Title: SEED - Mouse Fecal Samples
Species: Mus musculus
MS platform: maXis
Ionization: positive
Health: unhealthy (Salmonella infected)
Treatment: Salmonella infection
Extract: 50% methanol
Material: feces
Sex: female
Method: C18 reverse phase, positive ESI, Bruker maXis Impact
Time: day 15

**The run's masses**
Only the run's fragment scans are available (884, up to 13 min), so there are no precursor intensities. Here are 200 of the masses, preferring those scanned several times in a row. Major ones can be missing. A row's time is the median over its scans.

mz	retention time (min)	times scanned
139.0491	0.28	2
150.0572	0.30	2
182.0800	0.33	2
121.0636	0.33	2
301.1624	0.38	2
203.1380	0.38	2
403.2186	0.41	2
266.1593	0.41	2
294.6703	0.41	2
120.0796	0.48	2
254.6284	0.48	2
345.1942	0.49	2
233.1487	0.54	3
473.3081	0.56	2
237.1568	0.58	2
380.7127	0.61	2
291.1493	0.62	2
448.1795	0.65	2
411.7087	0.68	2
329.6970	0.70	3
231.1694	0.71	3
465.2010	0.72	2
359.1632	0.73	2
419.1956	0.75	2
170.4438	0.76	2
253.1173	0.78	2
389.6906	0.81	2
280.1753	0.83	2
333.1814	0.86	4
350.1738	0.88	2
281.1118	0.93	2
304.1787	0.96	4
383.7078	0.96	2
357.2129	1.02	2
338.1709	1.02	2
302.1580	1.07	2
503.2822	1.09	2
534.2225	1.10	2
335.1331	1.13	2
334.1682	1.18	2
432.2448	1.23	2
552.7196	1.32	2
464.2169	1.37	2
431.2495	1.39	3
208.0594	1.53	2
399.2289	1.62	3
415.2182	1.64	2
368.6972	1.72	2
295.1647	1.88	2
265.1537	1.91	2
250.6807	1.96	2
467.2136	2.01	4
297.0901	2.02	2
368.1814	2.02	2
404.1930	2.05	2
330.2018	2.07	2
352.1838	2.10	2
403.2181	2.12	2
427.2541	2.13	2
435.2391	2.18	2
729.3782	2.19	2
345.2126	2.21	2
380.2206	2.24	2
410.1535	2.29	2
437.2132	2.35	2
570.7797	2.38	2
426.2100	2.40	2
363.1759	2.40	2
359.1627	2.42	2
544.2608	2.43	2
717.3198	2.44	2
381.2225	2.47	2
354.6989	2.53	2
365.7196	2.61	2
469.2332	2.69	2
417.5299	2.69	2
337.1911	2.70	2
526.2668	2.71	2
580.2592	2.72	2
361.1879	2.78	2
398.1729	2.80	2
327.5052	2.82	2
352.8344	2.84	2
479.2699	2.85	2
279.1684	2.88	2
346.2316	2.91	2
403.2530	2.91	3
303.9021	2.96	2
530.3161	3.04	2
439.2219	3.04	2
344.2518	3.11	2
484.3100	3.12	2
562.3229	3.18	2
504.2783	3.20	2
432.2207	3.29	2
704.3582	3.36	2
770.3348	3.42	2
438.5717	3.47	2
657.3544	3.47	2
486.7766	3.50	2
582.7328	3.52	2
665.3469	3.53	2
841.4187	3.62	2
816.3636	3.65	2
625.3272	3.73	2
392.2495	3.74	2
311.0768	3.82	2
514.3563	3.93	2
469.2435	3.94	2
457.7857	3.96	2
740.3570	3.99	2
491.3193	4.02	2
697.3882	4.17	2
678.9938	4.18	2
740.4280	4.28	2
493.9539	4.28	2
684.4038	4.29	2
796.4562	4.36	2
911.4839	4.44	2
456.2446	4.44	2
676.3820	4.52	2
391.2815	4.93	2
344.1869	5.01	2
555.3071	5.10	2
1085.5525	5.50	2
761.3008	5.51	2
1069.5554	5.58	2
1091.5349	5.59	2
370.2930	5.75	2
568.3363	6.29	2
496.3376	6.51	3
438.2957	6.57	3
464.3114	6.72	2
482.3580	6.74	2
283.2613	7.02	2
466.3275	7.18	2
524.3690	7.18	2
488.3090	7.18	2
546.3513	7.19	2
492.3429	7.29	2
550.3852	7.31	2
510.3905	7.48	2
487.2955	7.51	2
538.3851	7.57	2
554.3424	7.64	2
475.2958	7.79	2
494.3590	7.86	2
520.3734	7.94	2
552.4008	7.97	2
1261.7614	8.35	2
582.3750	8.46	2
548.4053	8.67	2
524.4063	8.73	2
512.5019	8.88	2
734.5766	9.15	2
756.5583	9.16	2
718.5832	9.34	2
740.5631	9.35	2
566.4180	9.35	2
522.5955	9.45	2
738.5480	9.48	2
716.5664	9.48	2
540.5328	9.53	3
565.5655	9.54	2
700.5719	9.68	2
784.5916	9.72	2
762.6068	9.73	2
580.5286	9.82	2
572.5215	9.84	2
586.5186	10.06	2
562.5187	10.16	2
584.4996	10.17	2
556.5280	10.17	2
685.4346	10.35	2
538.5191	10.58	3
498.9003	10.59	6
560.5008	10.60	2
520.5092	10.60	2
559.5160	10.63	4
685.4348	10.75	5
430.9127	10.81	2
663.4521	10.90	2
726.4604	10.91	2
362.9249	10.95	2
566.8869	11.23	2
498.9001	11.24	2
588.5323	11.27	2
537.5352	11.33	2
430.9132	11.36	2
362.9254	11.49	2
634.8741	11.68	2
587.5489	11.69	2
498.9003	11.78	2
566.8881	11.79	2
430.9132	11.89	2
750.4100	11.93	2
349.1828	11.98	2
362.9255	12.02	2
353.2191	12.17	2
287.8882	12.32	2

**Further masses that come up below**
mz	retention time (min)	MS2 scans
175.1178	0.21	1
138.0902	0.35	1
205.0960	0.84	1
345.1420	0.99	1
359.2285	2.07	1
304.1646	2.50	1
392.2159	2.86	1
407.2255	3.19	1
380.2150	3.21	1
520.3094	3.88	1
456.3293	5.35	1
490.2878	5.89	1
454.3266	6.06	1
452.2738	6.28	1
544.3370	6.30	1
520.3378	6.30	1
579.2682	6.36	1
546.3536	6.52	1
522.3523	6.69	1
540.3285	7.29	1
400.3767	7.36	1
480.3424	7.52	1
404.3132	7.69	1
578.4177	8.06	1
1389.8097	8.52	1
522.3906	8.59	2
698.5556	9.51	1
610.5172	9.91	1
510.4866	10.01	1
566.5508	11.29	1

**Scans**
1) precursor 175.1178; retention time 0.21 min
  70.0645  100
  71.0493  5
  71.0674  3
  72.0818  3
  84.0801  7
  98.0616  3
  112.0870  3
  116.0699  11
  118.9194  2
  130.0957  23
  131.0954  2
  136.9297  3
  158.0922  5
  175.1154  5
Likely Arginine, NC(N)=NCCCC(N)C(=O)O (C6H14N4O2, [M+H]+).
Ranked candidates for C6H14N4O2 [M+H]+: Arginine, NC(N)=NCCCC(N)C(=O)O (0.85) | other (0.15)
Peak assignments: 175.1154 = C6H15N4O2+ precursor | 130.0957 = C5H12N3O+ | 116.0699 = C5H10NO2+ (*CCCC(N)C(=O)O) | 84.0801 = C5H10N+ | 71.0493 = C4H7O+ | 70.0645 = C4H8N+

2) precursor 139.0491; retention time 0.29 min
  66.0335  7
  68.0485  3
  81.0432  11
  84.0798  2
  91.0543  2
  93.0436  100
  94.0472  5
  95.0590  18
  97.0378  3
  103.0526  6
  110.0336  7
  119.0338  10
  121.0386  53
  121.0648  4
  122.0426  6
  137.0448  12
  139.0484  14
Formula C6H6N2O2, ion [M+H]+. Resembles Urocanic acid (O=C(O)C=Cc1c[nH]cn1) but not peak for peak; possibly an isomer.
Peak assignments: 121.0386 = C6H5N2O+ | 97.0378 = C4H5N2O+ | 95.0590 = C5H7N2+ | 93.0436 = C5H5N2+ | 68.0485 = C4H6N+ | 66.0335 = C4H4N+

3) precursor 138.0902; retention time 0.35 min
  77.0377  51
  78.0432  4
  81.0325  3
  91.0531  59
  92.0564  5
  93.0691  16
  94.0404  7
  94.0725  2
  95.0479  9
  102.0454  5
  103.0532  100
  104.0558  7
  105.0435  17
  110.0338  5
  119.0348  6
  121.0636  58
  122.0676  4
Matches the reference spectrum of Tyramine. Formula C8H11NO, ion [M+H]+, structure c1cc(CCN)ccc1O.
Peak assignments: 121.0636 = C8H9O+ | 103.0532 = C8H7+ | 95.0479 = C6H7O+ | 93.0691 = C7H9+ | 91.0531 = C7H7+ benzyl/tropylium | 77.0377 = C6H5+ phenyl

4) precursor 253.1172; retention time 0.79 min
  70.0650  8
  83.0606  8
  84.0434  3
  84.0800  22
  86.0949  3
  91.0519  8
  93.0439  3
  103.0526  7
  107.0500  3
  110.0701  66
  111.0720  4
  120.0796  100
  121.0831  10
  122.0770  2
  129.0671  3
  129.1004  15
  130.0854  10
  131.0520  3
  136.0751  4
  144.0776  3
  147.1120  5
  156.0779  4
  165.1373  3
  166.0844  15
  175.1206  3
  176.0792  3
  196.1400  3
[M+H]+ of C12H16N2O4; a weak lead is Ser-phe, NC(CO)C(=O)NC(Cc1ccccc1)C(=O)O or something close to it.
Ranked candidates for C12H16N2O4 [M+H]+: Ser-phe, NC(CO)C(=O)NC(Cc1ccccc1)C(=O)O (0.34) | H-Phe-Ser-OH, NC(Cc1ccccc1)C(=O)NC(CO)C(=O)O (0.03) | other (0.63)
Peak assignments: 166.0844 = C9H12NO2+ | 136.0751 = C8H10NO+ | 130.0854 = C6H12NO2+ | 129.1004 = C6H13N2O+ | 103.0526 = C8H7+ | 84.0800 = C5H10N+ | 83.0606 = C4H7N2+ | 70.0650 = C4H8N+

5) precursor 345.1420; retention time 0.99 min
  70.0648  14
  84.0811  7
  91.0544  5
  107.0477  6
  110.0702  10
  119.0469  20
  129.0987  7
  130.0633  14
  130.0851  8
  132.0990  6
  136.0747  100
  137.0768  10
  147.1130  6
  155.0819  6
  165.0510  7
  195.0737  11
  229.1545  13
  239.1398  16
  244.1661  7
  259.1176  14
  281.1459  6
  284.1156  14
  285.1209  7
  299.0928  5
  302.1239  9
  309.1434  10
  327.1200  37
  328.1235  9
[M+H]+ of C18H20N2O5; a weak lead is Tyr-Tyr, NC(Cc1ccc(O)cc1)C(=O)NC(Cc1ccc(O)cc1)C(=O)O or something close to it.
Ranked candidates for C18H20N2O5 [M+H]+: Tyr-Tyr, NC(Cc1ccc(O)cc1)C(=O)NC(Cc1ccc(O)cc1)C(=O)O (0.24) | other (0.76)
Peak assignments: 259.1176 = C15H17NO3+• | 239.1398 = C17H19O+ | 195.0737 = C9H11N2O3+ | 136.0747 = C8H10NO+ | 130.0851 = C6H12NO2+ | 130.0633 = C9H8N+ | 119.0469 = C8H7O+ | 107.0477 = C7H7O+ | 91.0544 = C7H7+ | 70.0648 = C4H8N+

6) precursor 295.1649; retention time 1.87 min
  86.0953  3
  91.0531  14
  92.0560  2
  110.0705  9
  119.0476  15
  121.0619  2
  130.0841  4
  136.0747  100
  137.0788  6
[M+H]+, C15H22N2O4, CC(C)CC(NC(=O)C(N)Cc1ccc(O)cc1)C(=O)O, H-Tyr-Leu-OH [level 2] Ambiguous: H-Tyr-Ile-OH (CCC(C)C(NC(=O)C(N)Cc1ccc(O)cc1)C(=O)O) fits too.
Peak assignments: 136.0747 = C8H10NO+ | 130.0841 = C6H12NO2+ | 119.0476 = C8H7O+ | 91.0531 = C7H7+ | 86.0953 = C5H12N+

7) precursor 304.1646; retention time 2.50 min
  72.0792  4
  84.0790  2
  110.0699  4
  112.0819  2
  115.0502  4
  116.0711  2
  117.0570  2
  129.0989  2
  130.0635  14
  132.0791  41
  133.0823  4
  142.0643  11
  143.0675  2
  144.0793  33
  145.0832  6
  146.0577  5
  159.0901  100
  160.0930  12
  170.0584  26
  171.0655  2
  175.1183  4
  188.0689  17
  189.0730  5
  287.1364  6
Likely tryptophylvaline, CC(C)C(NC(=O)C(N)Cc1c[nH]c2ccccc12)C(=O)O or a close isomer (C16H21N3O3, [M+H]+).
Peak assignments: 287.1364 = C16H19N2O3+ | 188.0689 = C11H10NO2+ | 170.0584 = C11H8NO+ | 159.0901 = C10H11N2+ | 146.0577 = C9H8NO+ | 144.0793 = C10H10N+ | 142.0643 = C10H8N+ | 132.0791 = C9H10N+ | 130.0635 = C9H8N+

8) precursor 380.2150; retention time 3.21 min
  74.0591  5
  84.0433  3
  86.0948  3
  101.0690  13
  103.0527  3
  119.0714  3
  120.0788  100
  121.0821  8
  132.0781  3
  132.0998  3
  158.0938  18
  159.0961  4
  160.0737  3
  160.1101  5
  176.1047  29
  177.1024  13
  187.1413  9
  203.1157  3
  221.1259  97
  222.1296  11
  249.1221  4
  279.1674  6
[M+H]+ of C19H29N3O5; a weak lead is Thr-Phe-Leu, CC(C)CC(NC(=O)C(Cc1ccccc1)NC(=O)C(N)C(C)O)C(=O)O or something close to it.
Ranked candidates for C19H29N3O5 [M+H]+: Thr-Phe-Leu, CC(C)CC(NC(=O)C(Cc1ccccc1)NC(=O)C(N)C(C)O)C(=O)O (0.22) | Thr-Phe-Ile, CCC(C)C(NC(=O)C(Cc1ccccc1)NC(=O)C(N)C(C)O)C(=O)O (0.09) | other (0.69)
Peak assignments: 279.1674 = C15H23N2O3+ | 221.1259 = C12H17N2O2+ | 187.1413 = C9H19N2O2+ | 176.1047 = C11H14NO+ | 160.1101 = C11H14N+ | 101.0690 = C4H9N2O+ | 74.0591 = C3H8NO+

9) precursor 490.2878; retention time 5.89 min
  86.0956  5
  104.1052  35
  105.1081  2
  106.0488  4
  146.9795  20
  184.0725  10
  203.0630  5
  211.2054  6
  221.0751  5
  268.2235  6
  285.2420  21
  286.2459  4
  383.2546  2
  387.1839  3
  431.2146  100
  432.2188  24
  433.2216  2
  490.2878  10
[M+Na]+ of C22H46NO7P. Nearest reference: LPC 14:0; the fit is partial.
Peak assignments: 490.2878 = C22H46NNaO7P+ precursor | 431.2146 = C19H37NaO7P+ | 285.2420 = C20H31N+• | 146.9795 = C2H5NaO4P+ | 104.1052 = C5H14NO+ | 86.0956 = C5H12N+

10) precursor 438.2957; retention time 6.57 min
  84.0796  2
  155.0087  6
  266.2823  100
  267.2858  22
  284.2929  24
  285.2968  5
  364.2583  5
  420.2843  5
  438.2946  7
Lipid LPE O-16:1 (C21H44NO6P, [M+H]+), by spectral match.
Peak assignments: 438.2946 = C21H45NO6P+ precursor | 420.2843 = C21H43NO5P+ | 364.2583 = C18H39NO4P+ | 284.2929 = C18H38NO+ | 266.2823 = C18H36N+ | 155.0087 = C3H8O5P+ | 84.0796 = C5H10N+

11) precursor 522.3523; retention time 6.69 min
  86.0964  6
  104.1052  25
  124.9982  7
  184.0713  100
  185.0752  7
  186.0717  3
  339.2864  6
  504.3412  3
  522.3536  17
LPC 18:1, C26H52NO7P, [M+H]+; lysophosphatidylcholine by its class-specific fragments. Double-bond position and branching are not determined.
Peak assignments: 522.3536 = C26H53NO7P+ precursor | 339.2864 = C21H39O3+ | 184.0713 = C5H15NO4P+ | 124.9982 = C2H6O4P+ | 104.1052 = C5H14NO+ | 86.0964 = C5H12N+

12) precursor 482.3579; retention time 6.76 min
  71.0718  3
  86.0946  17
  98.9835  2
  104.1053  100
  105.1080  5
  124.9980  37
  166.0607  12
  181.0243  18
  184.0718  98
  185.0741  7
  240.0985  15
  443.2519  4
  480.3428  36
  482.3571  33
Probably LPC O-16:0, C24H52NO6P, as [M+H]+.
Peak assignments: 482.3571 = C24H53NO6P+ precursor | 184.0718 = C5H15NO4P+ | 181.0243 = C5H10O5P+ | 166.0607 = C5H13NO3P+ | 124.9980 = C2H6O4P+ | 104.1053 = C5H14NO+ | 86.0946 = C5H12N+

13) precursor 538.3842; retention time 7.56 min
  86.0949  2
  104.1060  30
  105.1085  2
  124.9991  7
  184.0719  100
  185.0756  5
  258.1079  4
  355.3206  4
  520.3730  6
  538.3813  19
Lipid: LPC 19:0 (C27H56NO7P, [M+H]+).
Peak assignments: 538.3813 = C27H57NO7P+ precursor | 520.3730 = C27H55NO6P+ | 258.1079 = C8H21NO6P+ | 184.0719 = C5H15NO4P+ | 124.9991 = C2H6O4P+ | 104.1060 = C5H14NO+

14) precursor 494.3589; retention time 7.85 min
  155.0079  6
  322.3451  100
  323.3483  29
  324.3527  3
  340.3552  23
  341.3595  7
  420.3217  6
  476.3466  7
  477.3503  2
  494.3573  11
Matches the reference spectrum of LPE O-20:1: C25H52NO6P, ion [M+H]+. The chain is known only by its carbons and double bonds.
Peak assignments: 494.3573 = C25H53NO6P+ precursor | 476.3466 = C25H51NO5P+ | 420.3217 = C22H47NO4P+ | 340.3552 = C22H46NO+ | 322.3451 = C22H44N+ | 155.0079 = C3H8O5P+

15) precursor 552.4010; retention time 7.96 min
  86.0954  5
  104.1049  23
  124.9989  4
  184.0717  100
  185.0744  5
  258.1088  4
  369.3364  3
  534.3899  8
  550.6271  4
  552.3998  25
lysophosphatidylcholine; LPC 20:0; C28H58NO7P; [M+H]+. Branching and the place of the chain on the backbone are not determined.
Peak assignments: 552.3998 = C28H59NO7P+ precursor | 534.3899 = C28H57NO6P+ | 184.0717 = C5H15NO4P+ | 124.9989 = C2H6O4P+ | 104.1049 = C5H14NO+ | 86.0954 = C5H12N+

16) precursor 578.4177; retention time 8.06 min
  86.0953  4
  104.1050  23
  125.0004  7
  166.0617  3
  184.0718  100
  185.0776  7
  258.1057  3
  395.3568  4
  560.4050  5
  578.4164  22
Lipid: LPC 22:1 (C30H60NO7P, [M+H]+). The chain is known only by its carbons and double bonds.
Peak assignments: 578.4164 = C30H61NO7P+ precursor | 560.4050 = C30H59NO6P+ | 184.0718 = C5H15NO4P+ | 104.1050 = C5H14NO+

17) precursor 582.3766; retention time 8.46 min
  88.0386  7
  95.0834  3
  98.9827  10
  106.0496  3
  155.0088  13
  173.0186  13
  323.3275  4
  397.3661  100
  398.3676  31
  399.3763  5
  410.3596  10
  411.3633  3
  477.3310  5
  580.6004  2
A weak lead: LPS 22:0, C28H56NO9P, [M+H]+.
Peak assignments: 477.3310 = C25H50O6P+ | 410.3596 = C25H48NO3+ | 397.3661 = C25H49O3+ | 173.0186 = C3H10O6P+ | 155.0088 = C3H8O5P+ | 98.9827 = H4O4P+ | 88.0386 = C3H6NO2+

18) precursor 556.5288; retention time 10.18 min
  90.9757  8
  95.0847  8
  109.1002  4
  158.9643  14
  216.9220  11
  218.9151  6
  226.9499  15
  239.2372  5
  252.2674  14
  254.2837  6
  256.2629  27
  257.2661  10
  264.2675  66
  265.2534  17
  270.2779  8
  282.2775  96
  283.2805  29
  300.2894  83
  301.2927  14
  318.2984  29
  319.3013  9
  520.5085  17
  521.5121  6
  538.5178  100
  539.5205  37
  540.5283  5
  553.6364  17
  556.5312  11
Probably Cer 34:0;O3, C34H69NO4, as [M+H]+.
Peak assignments: 556.5312 = C34H70NO4+ precursor | 538.5178 = C34H68NO3+ | 318.2984 = C18H40NO3+ | 282.2775 = C18H36NO+ | 270.2779 = C17H36NO+ | 264.2675 = C18H34N+ | 252.2674 = C17H34N+ | 109.1002 = C8H13+ | 95.0847 = C7H11+

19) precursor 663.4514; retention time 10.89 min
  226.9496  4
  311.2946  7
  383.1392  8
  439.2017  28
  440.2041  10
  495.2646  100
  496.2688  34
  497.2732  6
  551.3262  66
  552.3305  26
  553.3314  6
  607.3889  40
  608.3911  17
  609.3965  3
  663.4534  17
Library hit: Tris(2,4-di-tert-butylphenyl)phosphate; C42H63O4P; [M+H]+; CC(C)(C)c1ccc(OP(=O)(Oc2ccc(C(C)(C)C)cc2C(C)(C)C)Oc2ccc(C(C)(C)C)cc2C(C)(C)C)c(C(C)(C)C)c1. Isomers are not excluded.
Peak assignments: 663.4534 = C42H64O4P+ precursor | 607.3889 = C38H56O4P+ | 551.3262 = C34H48O4P+ | 495.2646 = C30H40O4P+ | 439.2017 = C26H32O4P+ | 383.1392 = C22H24O4P+

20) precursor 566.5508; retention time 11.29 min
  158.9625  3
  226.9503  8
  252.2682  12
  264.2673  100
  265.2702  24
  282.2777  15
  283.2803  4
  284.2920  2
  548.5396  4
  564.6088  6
Level 3: Cer 18:1;O2/18:0 | C36H71NO3 | [M+H]+. Double-bond positions are not determined.
Peak assignments: 282.2777 = C18H36NO+ | 264.2673 = C18H34N+

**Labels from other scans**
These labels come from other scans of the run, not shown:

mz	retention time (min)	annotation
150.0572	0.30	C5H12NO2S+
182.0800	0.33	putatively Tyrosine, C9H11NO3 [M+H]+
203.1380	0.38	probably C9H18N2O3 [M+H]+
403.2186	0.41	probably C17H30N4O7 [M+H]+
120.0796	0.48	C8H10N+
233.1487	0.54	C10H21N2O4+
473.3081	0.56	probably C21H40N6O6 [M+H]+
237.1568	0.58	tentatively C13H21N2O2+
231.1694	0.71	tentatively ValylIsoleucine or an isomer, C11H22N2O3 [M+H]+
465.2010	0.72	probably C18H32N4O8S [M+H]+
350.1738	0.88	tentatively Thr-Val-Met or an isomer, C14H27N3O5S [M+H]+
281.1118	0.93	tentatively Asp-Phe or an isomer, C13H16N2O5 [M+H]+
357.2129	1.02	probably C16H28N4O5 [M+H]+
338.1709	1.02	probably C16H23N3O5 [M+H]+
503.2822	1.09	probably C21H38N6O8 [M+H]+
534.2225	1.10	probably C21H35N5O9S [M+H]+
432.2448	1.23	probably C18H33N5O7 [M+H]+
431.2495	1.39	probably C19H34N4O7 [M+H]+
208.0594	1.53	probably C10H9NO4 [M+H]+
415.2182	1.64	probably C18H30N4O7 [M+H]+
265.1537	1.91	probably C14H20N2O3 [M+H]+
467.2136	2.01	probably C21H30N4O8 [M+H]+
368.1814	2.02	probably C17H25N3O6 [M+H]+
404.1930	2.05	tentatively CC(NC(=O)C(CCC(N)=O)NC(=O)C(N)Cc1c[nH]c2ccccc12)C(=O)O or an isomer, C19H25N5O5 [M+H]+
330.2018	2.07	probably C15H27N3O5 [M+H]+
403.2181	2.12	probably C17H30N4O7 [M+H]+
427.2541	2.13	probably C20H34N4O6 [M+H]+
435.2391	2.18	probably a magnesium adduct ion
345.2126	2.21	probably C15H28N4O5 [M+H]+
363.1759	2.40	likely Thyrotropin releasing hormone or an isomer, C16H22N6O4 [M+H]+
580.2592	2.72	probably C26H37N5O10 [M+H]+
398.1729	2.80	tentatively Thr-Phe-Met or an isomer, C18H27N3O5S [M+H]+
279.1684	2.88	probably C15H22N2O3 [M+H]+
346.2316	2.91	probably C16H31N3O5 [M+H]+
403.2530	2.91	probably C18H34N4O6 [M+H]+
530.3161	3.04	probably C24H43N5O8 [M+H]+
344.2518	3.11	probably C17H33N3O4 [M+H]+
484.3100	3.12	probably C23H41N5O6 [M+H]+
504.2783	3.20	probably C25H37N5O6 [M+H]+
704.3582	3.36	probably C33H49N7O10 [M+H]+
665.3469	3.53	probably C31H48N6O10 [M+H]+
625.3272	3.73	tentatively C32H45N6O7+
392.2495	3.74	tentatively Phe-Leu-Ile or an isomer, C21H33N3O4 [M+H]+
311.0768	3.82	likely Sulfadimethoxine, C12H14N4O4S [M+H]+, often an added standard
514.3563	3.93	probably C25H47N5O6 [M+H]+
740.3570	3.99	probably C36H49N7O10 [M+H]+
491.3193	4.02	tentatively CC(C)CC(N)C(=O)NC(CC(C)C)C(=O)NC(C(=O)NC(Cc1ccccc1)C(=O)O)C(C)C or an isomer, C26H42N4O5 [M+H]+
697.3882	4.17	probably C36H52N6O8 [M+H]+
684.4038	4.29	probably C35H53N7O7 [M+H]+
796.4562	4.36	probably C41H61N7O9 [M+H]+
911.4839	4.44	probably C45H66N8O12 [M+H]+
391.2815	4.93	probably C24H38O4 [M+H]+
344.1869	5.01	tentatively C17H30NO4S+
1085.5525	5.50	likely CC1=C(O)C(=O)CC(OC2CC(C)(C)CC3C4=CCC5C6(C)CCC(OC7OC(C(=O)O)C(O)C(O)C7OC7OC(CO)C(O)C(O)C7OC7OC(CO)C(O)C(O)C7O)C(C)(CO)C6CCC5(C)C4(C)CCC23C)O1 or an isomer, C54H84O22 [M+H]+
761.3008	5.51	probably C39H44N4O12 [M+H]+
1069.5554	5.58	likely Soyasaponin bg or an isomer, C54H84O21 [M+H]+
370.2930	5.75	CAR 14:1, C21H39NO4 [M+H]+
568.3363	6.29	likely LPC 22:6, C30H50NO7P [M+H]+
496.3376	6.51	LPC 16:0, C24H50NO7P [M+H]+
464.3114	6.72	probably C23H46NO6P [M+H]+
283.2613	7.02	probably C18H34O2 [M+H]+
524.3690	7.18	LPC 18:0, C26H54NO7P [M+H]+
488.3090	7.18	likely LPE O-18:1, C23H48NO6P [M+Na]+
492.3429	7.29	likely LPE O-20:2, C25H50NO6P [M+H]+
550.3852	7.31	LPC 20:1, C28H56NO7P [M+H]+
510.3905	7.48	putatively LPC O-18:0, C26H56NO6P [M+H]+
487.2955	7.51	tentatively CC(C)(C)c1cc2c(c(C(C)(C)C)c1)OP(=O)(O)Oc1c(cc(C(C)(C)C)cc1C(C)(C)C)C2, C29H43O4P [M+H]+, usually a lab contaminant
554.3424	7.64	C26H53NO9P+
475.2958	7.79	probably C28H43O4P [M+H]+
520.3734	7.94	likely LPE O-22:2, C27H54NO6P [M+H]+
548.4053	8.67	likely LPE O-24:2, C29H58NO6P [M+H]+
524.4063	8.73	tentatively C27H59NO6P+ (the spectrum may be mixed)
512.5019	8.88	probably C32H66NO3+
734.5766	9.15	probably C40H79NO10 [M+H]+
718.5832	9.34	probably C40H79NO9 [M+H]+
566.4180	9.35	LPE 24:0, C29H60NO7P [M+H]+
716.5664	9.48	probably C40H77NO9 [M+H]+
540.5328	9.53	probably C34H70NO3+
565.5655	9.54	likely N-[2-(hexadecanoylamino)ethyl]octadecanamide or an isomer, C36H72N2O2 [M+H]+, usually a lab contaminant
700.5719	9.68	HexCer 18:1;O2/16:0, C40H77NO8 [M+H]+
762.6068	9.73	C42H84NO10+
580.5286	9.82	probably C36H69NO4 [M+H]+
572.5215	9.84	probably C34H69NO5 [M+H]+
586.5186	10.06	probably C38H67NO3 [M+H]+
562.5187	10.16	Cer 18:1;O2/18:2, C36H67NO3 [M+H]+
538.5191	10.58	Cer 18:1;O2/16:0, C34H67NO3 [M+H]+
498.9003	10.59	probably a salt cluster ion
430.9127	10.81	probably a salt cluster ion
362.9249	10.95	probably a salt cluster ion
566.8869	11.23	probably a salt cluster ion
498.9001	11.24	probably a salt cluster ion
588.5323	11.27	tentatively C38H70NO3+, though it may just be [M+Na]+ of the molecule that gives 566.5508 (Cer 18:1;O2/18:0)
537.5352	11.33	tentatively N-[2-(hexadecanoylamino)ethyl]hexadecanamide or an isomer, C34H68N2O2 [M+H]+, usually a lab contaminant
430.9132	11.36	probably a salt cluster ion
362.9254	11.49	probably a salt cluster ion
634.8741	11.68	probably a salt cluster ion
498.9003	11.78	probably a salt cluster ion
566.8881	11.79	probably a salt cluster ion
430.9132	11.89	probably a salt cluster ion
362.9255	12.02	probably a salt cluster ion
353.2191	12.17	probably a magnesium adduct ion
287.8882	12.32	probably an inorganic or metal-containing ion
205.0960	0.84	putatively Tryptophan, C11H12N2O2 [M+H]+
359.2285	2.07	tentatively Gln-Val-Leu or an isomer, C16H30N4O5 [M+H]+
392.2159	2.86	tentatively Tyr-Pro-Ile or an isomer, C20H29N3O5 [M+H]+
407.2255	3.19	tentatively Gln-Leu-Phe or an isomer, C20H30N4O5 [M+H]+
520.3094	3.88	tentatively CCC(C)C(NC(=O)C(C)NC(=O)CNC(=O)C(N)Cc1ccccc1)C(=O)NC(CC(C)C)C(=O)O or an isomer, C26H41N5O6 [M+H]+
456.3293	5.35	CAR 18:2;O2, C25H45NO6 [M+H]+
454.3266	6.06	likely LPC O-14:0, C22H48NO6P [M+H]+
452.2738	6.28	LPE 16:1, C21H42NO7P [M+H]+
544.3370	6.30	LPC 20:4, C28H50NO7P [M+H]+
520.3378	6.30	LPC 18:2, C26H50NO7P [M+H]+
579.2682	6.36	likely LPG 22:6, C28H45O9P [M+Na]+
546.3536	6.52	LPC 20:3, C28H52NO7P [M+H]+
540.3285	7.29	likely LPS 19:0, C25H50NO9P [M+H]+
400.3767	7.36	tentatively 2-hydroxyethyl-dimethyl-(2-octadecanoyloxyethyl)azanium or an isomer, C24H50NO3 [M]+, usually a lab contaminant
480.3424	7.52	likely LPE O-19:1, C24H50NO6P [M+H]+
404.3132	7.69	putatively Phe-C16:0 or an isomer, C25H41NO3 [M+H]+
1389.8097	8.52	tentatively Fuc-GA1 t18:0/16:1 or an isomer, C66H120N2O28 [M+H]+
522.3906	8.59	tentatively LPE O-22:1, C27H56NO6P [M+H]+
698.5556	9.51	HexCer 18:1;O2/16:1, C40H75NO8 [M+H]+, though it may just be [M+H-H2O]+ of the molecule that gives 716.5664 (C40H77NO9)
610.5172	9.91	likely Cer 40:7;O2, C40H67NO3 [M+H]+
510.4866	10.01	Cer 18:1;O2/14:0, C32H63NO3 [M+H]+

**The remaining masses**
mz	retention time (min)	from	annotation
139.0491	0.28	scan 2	tentatively Urocanic acid or an isomer, C6H6N2O2 [M+H]+
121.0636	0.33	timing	probably [M+H-NH3]+ of the molecule that gives 138.0902 (putatively Tyramine)
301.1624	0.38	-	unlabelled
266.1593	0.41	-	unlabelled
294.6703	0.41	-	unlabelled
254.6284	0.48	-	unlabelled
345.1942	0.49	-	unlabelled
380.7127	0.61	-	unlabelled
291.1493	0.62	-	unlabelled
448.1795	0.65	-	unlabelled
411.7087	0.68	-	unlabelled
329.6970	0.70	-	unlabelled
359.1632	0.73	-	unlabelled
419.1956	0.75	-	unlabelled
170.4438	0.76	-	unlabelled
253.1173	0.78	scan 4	tentatively Ser-phe or an isomer, C12H16N2O4 [M+H]+
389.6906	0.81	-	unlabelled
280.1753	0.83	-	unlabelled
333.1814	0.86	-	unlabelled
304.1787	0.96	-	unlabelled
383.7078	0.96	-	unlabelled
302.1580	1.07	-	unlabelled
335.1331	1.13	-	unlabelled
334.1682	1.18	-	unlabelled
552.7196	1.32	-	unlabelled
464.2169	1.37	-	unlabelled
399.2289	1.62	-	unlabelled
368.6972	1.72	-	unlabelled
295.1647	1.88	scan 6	putatively H-Tyr-Leu-OH or an isomer, C15H22N2O4 [M+H]+
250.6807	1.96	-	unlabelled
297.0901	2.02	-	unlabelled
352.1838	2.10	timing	probably [M+Na]+ of the molecule that gives 330.2018 (C15H27N3O5)
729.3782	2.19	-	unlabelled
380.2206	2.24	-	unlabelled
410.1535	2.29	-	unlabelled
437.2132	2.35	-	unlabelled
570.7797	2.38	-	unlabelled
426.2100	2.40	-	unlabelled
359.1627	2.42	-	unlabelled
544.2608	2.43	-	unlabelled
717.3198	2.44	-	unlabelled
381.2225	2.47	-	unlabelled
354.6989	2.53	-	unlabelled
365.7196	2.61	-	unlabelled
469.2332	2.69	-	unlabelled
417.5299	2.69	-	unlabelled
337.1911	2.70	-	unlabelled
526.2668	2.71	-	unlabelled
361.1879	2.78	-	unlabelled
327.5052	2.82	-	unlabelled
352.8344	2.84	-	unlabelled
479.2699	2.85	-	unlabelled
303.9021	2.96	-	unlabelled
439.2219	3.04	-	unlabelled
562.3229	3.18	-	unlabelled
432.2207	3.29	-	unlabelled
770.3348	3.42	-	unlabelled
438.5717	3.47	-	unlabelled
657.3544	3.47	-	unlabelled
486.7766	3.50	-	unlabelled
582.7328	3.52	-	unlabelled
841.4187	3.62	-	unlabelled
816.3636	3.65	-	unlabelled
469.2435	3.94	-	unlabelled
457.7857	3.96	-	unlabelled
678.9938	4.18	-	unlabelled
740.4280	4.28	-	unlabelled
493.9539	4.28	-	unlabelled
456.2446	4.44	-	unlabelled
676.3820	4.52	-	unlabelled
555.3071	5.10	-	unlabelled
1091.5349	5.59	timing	probably [M+Na]+ of the molecule that gives 1069.5554 (likely Soyasaponin bg or an isomer)
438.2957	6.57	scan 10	putatively LPE O-16:1, C21H44NO6P [M+H]+
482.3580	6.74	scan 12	likely LPC O-16:0, C24H52NO6P [M+H]+
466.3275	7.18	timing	probably [M+H]+ of the molecule that gives 488.3090 (likely LPE O-18:1)
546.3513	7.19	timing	probably [M+Na]+ of the molecule that gives 524.3690 (LPC 18:0)
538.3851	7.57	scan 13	LPC 19:0, C27H56NO7P [M+H]+
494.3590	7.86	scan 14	putatively LPE O-20:1, C25H52NO6P [M+H]+
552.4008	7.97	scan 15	LPC 20:0, C28H58NO7P [M+H]+
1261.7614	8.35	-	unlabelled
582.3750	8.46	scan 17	tentatively LPS 22:0, C28H56NO9P [M+H]+
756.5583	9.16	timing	probably [M+Na]+ of the molecule that gives 734.5766 (C40H79NO10)
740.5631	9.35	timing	probably [M+Na]+ of the molecule that gives 718.5832 (C40H79NO9)
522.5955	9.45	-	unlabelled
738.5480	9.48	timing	probably [M+Na]+ of the molecule that gives 716.5664 (C40H77NO9)
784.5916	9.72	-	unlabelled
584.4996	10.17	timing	probably [M+Na]+ of the molecule that gives 562.5187 (Cer 18:1;O2/18:2)
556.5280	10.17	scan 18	likely Cer 34:0;O3, C34H69NO4 [M+H]+
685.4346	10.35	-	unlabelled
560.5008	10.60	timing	probably [M+Na]+ of the molecule that gives 538.5191 (Cer 18:1;O2/16:0)
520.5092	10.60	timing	probably [M+H-H2O]+ of the molecule that gives 538.5191 (Cer 18:1;O2/16:0)
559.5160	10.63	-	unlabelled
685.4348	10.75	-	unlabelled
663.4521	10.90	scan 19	putatively Tris(2,4-di-tert-butylphenyl)phosphate, C42H63O4P [M+H]+, usually a lab contaminant
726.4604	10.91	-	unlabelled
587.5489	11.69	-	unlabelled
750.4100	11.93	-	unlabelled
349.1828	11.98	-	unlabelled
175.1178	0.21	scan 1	likely Arginine, C6H14N4O2 [M+H]+
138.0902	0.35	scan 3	putatively Tyramine, C8H11NO [M+H]+
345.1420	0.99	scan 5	tentatively Tyr-Tyr or an isomer, C18H20N2O5 [M+H]+
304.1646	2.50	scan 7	likely tryptophylvaline or an isomer, C16H21N3O3 [M+H]+
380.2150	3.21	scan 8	tentatively Thr-Phe-Leu or an isomer, C19H29N3O5 [M+H]+
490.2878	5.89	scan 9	tentatively LPC 14:0 or an isomer, C22H46NO7P [M+Na]+
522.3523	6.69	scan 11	LPC 18:1, C26H52NO7P [M+H]+
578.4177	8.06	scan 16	LPC 22:1, C30H60NO7P [M+H]+
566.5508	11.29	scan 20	Cer 18:1;O2/18:0, C36H71NO3 [M+H]+

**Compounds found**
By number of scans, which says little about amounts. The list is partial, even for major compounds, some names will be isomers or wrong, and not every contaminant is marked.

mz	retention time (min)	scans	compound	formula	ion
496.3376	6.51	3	LPC 16:0	C24H50NO7P	[M+H]+
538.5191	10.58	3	Cer 18:1;O2/16:0	C34H67NO3	[M+H]+
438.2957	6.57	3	putatively LPE O-16:1	C21H44NO6P	[M+H]+
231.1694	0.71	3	tentatively ValylIsoleucine or an isomer	C11H22N2O3	[M+H]+
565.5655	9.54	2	likely N-[2-(hexadecanoylamino)ethyl]octadecanamide or an isomer, usually a lab contaminant	C36H72N2O2	[M+H]+
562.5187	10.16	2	Cer 18:1;O2/18:2	C36H67NO3	[M+H]+
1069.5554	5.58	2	likely Soyasaponin bg or an isomer	C54H84O21	[M+H]+
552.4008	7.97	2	LPC 20:0	C28H58NO7P	[M+H]+
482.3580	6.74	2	likely LPC O-16:0	C24H52NO6P	[M+H]+
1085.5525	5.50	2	likely CC1=C(O)C(=O)CC(OC2CC(C)(C)CC3C4=CCC5C6(C)CCC(OC7OC(C(=O)O)C(O)C(O)C7OC7OC(CO)C(O)C(O)C7OC7OC(CO)C(O)C(O)C7O)C(C)(CO)C6CCC5(C)C4(C)CCC23C)O1 or an isomer	C54H84O22	[M+H]+
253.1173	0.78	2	tentatively Ser-phe or an isomer	C12H16N2O4	[M+H]+
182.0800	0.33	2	putatively Tyrosine	C9H11NO3	[M+H]+
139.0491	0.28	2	tentatively Urocanic acid or an isomer	C6H6N2O2	[M+H]+
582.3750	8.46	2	tentatively LPS 22:0	C28H56NO9P	[M+H]+
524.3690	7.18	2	LPC 18:0	C26H54NO7P	[M+H]+
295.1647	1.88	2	putatively H-Tyr-Leu-OH or an isomer	C15H22N2O4	[M+H]+
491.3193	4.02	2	tentatively CC(C)CC(N)C(=O)NC(CC(C)C)C(=O)NC(C(=O)NC(Cc1ccccc1)C(=O)O)C(C)C or an isomer	C26H42N4O5	[M+H]+
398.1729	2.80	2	tentatively Thr-Phe-Met or an isomer	C18H27N3O5S	[M+H]+
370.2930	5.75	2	CAR 14:1	C21H39NO4	[M+H]+
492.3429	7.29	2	likely LPE O-20:2	C25H50NO6P	[M+H]+
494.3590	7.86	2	putatively LPE O-20:1	C25H52NO6P	[M+H]+
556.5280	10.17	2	likely Cer 34:0;O3	C34H69NO4	[M+H]+
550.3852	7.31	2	LPC 20:1	C28H56NO7P	[M+H]+
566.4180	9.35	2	LPE 24:0	C29H60NO7P	[M+H]+
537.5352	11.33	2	tentatively N-[2-(hexadecanoylamino)ethyl]hexadecanamide or an isomer, usually a lab contaminant	C34H68N2O2	[M+H]+
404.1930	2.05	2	tentatively CC(NC(=O)C(CCC(N)=O)NC(=O)C(N)Cc1c[nH]c2ccccc12)C(=O)O or an isomer	C19H25N5O5	[M+H]+
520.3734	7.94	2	likely LPE O-22:2	C27H54NO6P	[M+H]+
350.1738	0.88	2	tentatively Thr-Val-Met or an isomer	C14H27N3O5S	[M+H]+
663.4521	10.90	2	putatively Tris(2,4-di-tert-butylphenyl)phosphate, usually a lab contaminant	C42H63O4P	[M+H]+
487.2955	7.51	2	tentatively CC(C)(C)c1cc2c(c(C(C)(C)C)c1)OP(=O)(O)Oc1c(cc(C(C)(C)C)cc1C(C)(C)C)C2, usually a lab contaminant	C29H43O4P	[M+H]+
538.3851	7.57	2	LPC 19:0	C27H56NO7P	[M+H]+
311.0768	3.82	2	likely Sulfadimethoxine, often an added standard	C12H14N4O4S	[M+H]+
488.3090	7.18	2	likely LPE O-18:1	C23H48NO6P	[M+Na]+
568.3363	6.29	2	likely LPC 22:6	C30H50NO7P	[M+H]+
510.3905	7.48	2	putatively LPC O-18:0	C26H56NO6P	[M+H]+
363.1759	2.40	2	likely Thyrotropin releasing hormone or an isomer	C16H22N6O4	[M+H]+
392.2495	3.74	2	tentatively Phe-Leu-Ile or an isomer	C21H33N3O4	[M+H]+
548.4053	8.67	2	likely LPE O-24:2	C29H58NO6P	[M+H]+
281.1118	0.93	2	tentatively Asp-Phe or an isomer	C13H16N2O5	[M+H]+
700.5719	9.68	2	HexCer 18:1;O2/16:0	C40H77NO8	[M+H]+
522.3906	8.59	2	tentatively LPE O-22:1	C27H56NO6P	[M+H]+
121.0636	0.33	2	putatively Tyramine	C8H11NO	probably [M+H-NH3]+
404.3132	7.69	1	putatively Phe-C16:0 or an isomer	C25H41NO3	[M+H]+
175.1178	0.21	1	likely Arginine	C6H14N4O2	[M+H]+
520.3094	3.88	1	tentatively CCC(C)C(NC(=O)C(C)NC(=O)CNC(=O)C(N)Cc1ccccc1)C(=O)NC(CC(C)C)C(=O)O or an isomer	C26H41N5O6	[M+H]+
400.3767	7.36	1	tentatively 2-hydroxyethyl-dimethyl-(2-octadecanoyloxyethyl)azanium or an isomer, usually a lab contaminant	C24H50NO3	[M]+
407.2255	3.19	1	tentatively Gln-Leu-Phe or an isomer	C20H30N4O5	[M+H]+
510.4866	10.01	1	Cer 18:1;O2/14:0	C32H63NO3	[M+H]+
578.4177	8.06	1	LPC 22:1	C30H60NO7P	[M+H]+
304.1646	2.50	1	likely tryptophylvaline or an isomer	C16H21N3O3	[M+H]+
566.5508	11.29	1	Cer 18:1;O2/18:0	C36H71NO3	[M+H]+
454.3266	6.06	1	likely LPC O-14:0	C22H48NO6P	[M+H]+
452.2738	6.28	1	LPE 16:1	C21H42NO7P	[M+H]+
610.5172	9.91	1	likely Cer 40:7;O2	C40H67NO3	[M+H]+
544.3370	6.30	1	LPC 20:4	C28H50NO7P	[M+H]+
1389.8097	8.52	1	tentatively Fuc-GA1 t18:0/16:1 or an isomer	C66H120N2O28	[M+H]+
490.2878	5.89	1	tentatively LPC 14:0 or an isomer	C22H46NO7P	[M+Na]+
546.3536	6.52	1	LPC 20:3	C28H52NO7P	[M+H]+
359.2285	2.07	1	tentatively Gln-Val-Leu or an isomer	C16H30N4O5	[M+H]+
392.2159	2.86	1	tentatively Tyr-Pro-Ile or an isomer	C20H29N3O5	[M+H]+
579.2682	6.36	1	likely LPG 22:6	C28H45O9P	[M+Na]+
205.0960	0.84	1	putatively Tryptophan	C11H12N2O2	[M+H]+
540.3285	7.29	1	likely LPS 19:0	C25H50NO9P	[M+H]+
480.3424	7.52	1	likely LPE O-19:1	C24H50NO6P	[M+H]+
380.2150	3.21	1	tentatively Thr-Phe-Leu or an isomer	C19H29N3O5	[M+H]+
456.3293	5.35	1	CAR 18:2;O2	C25H45NO6	[M+H]+
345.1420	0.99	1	tentatively Tyr-Tyr or an isomer	C18H20N2O5	[M+H]+
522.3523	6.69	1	LPC 18:1	C26H52NO7P	[M+H]+
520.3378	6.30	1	LPC 18:2	C26H50NO7P	[M+H]+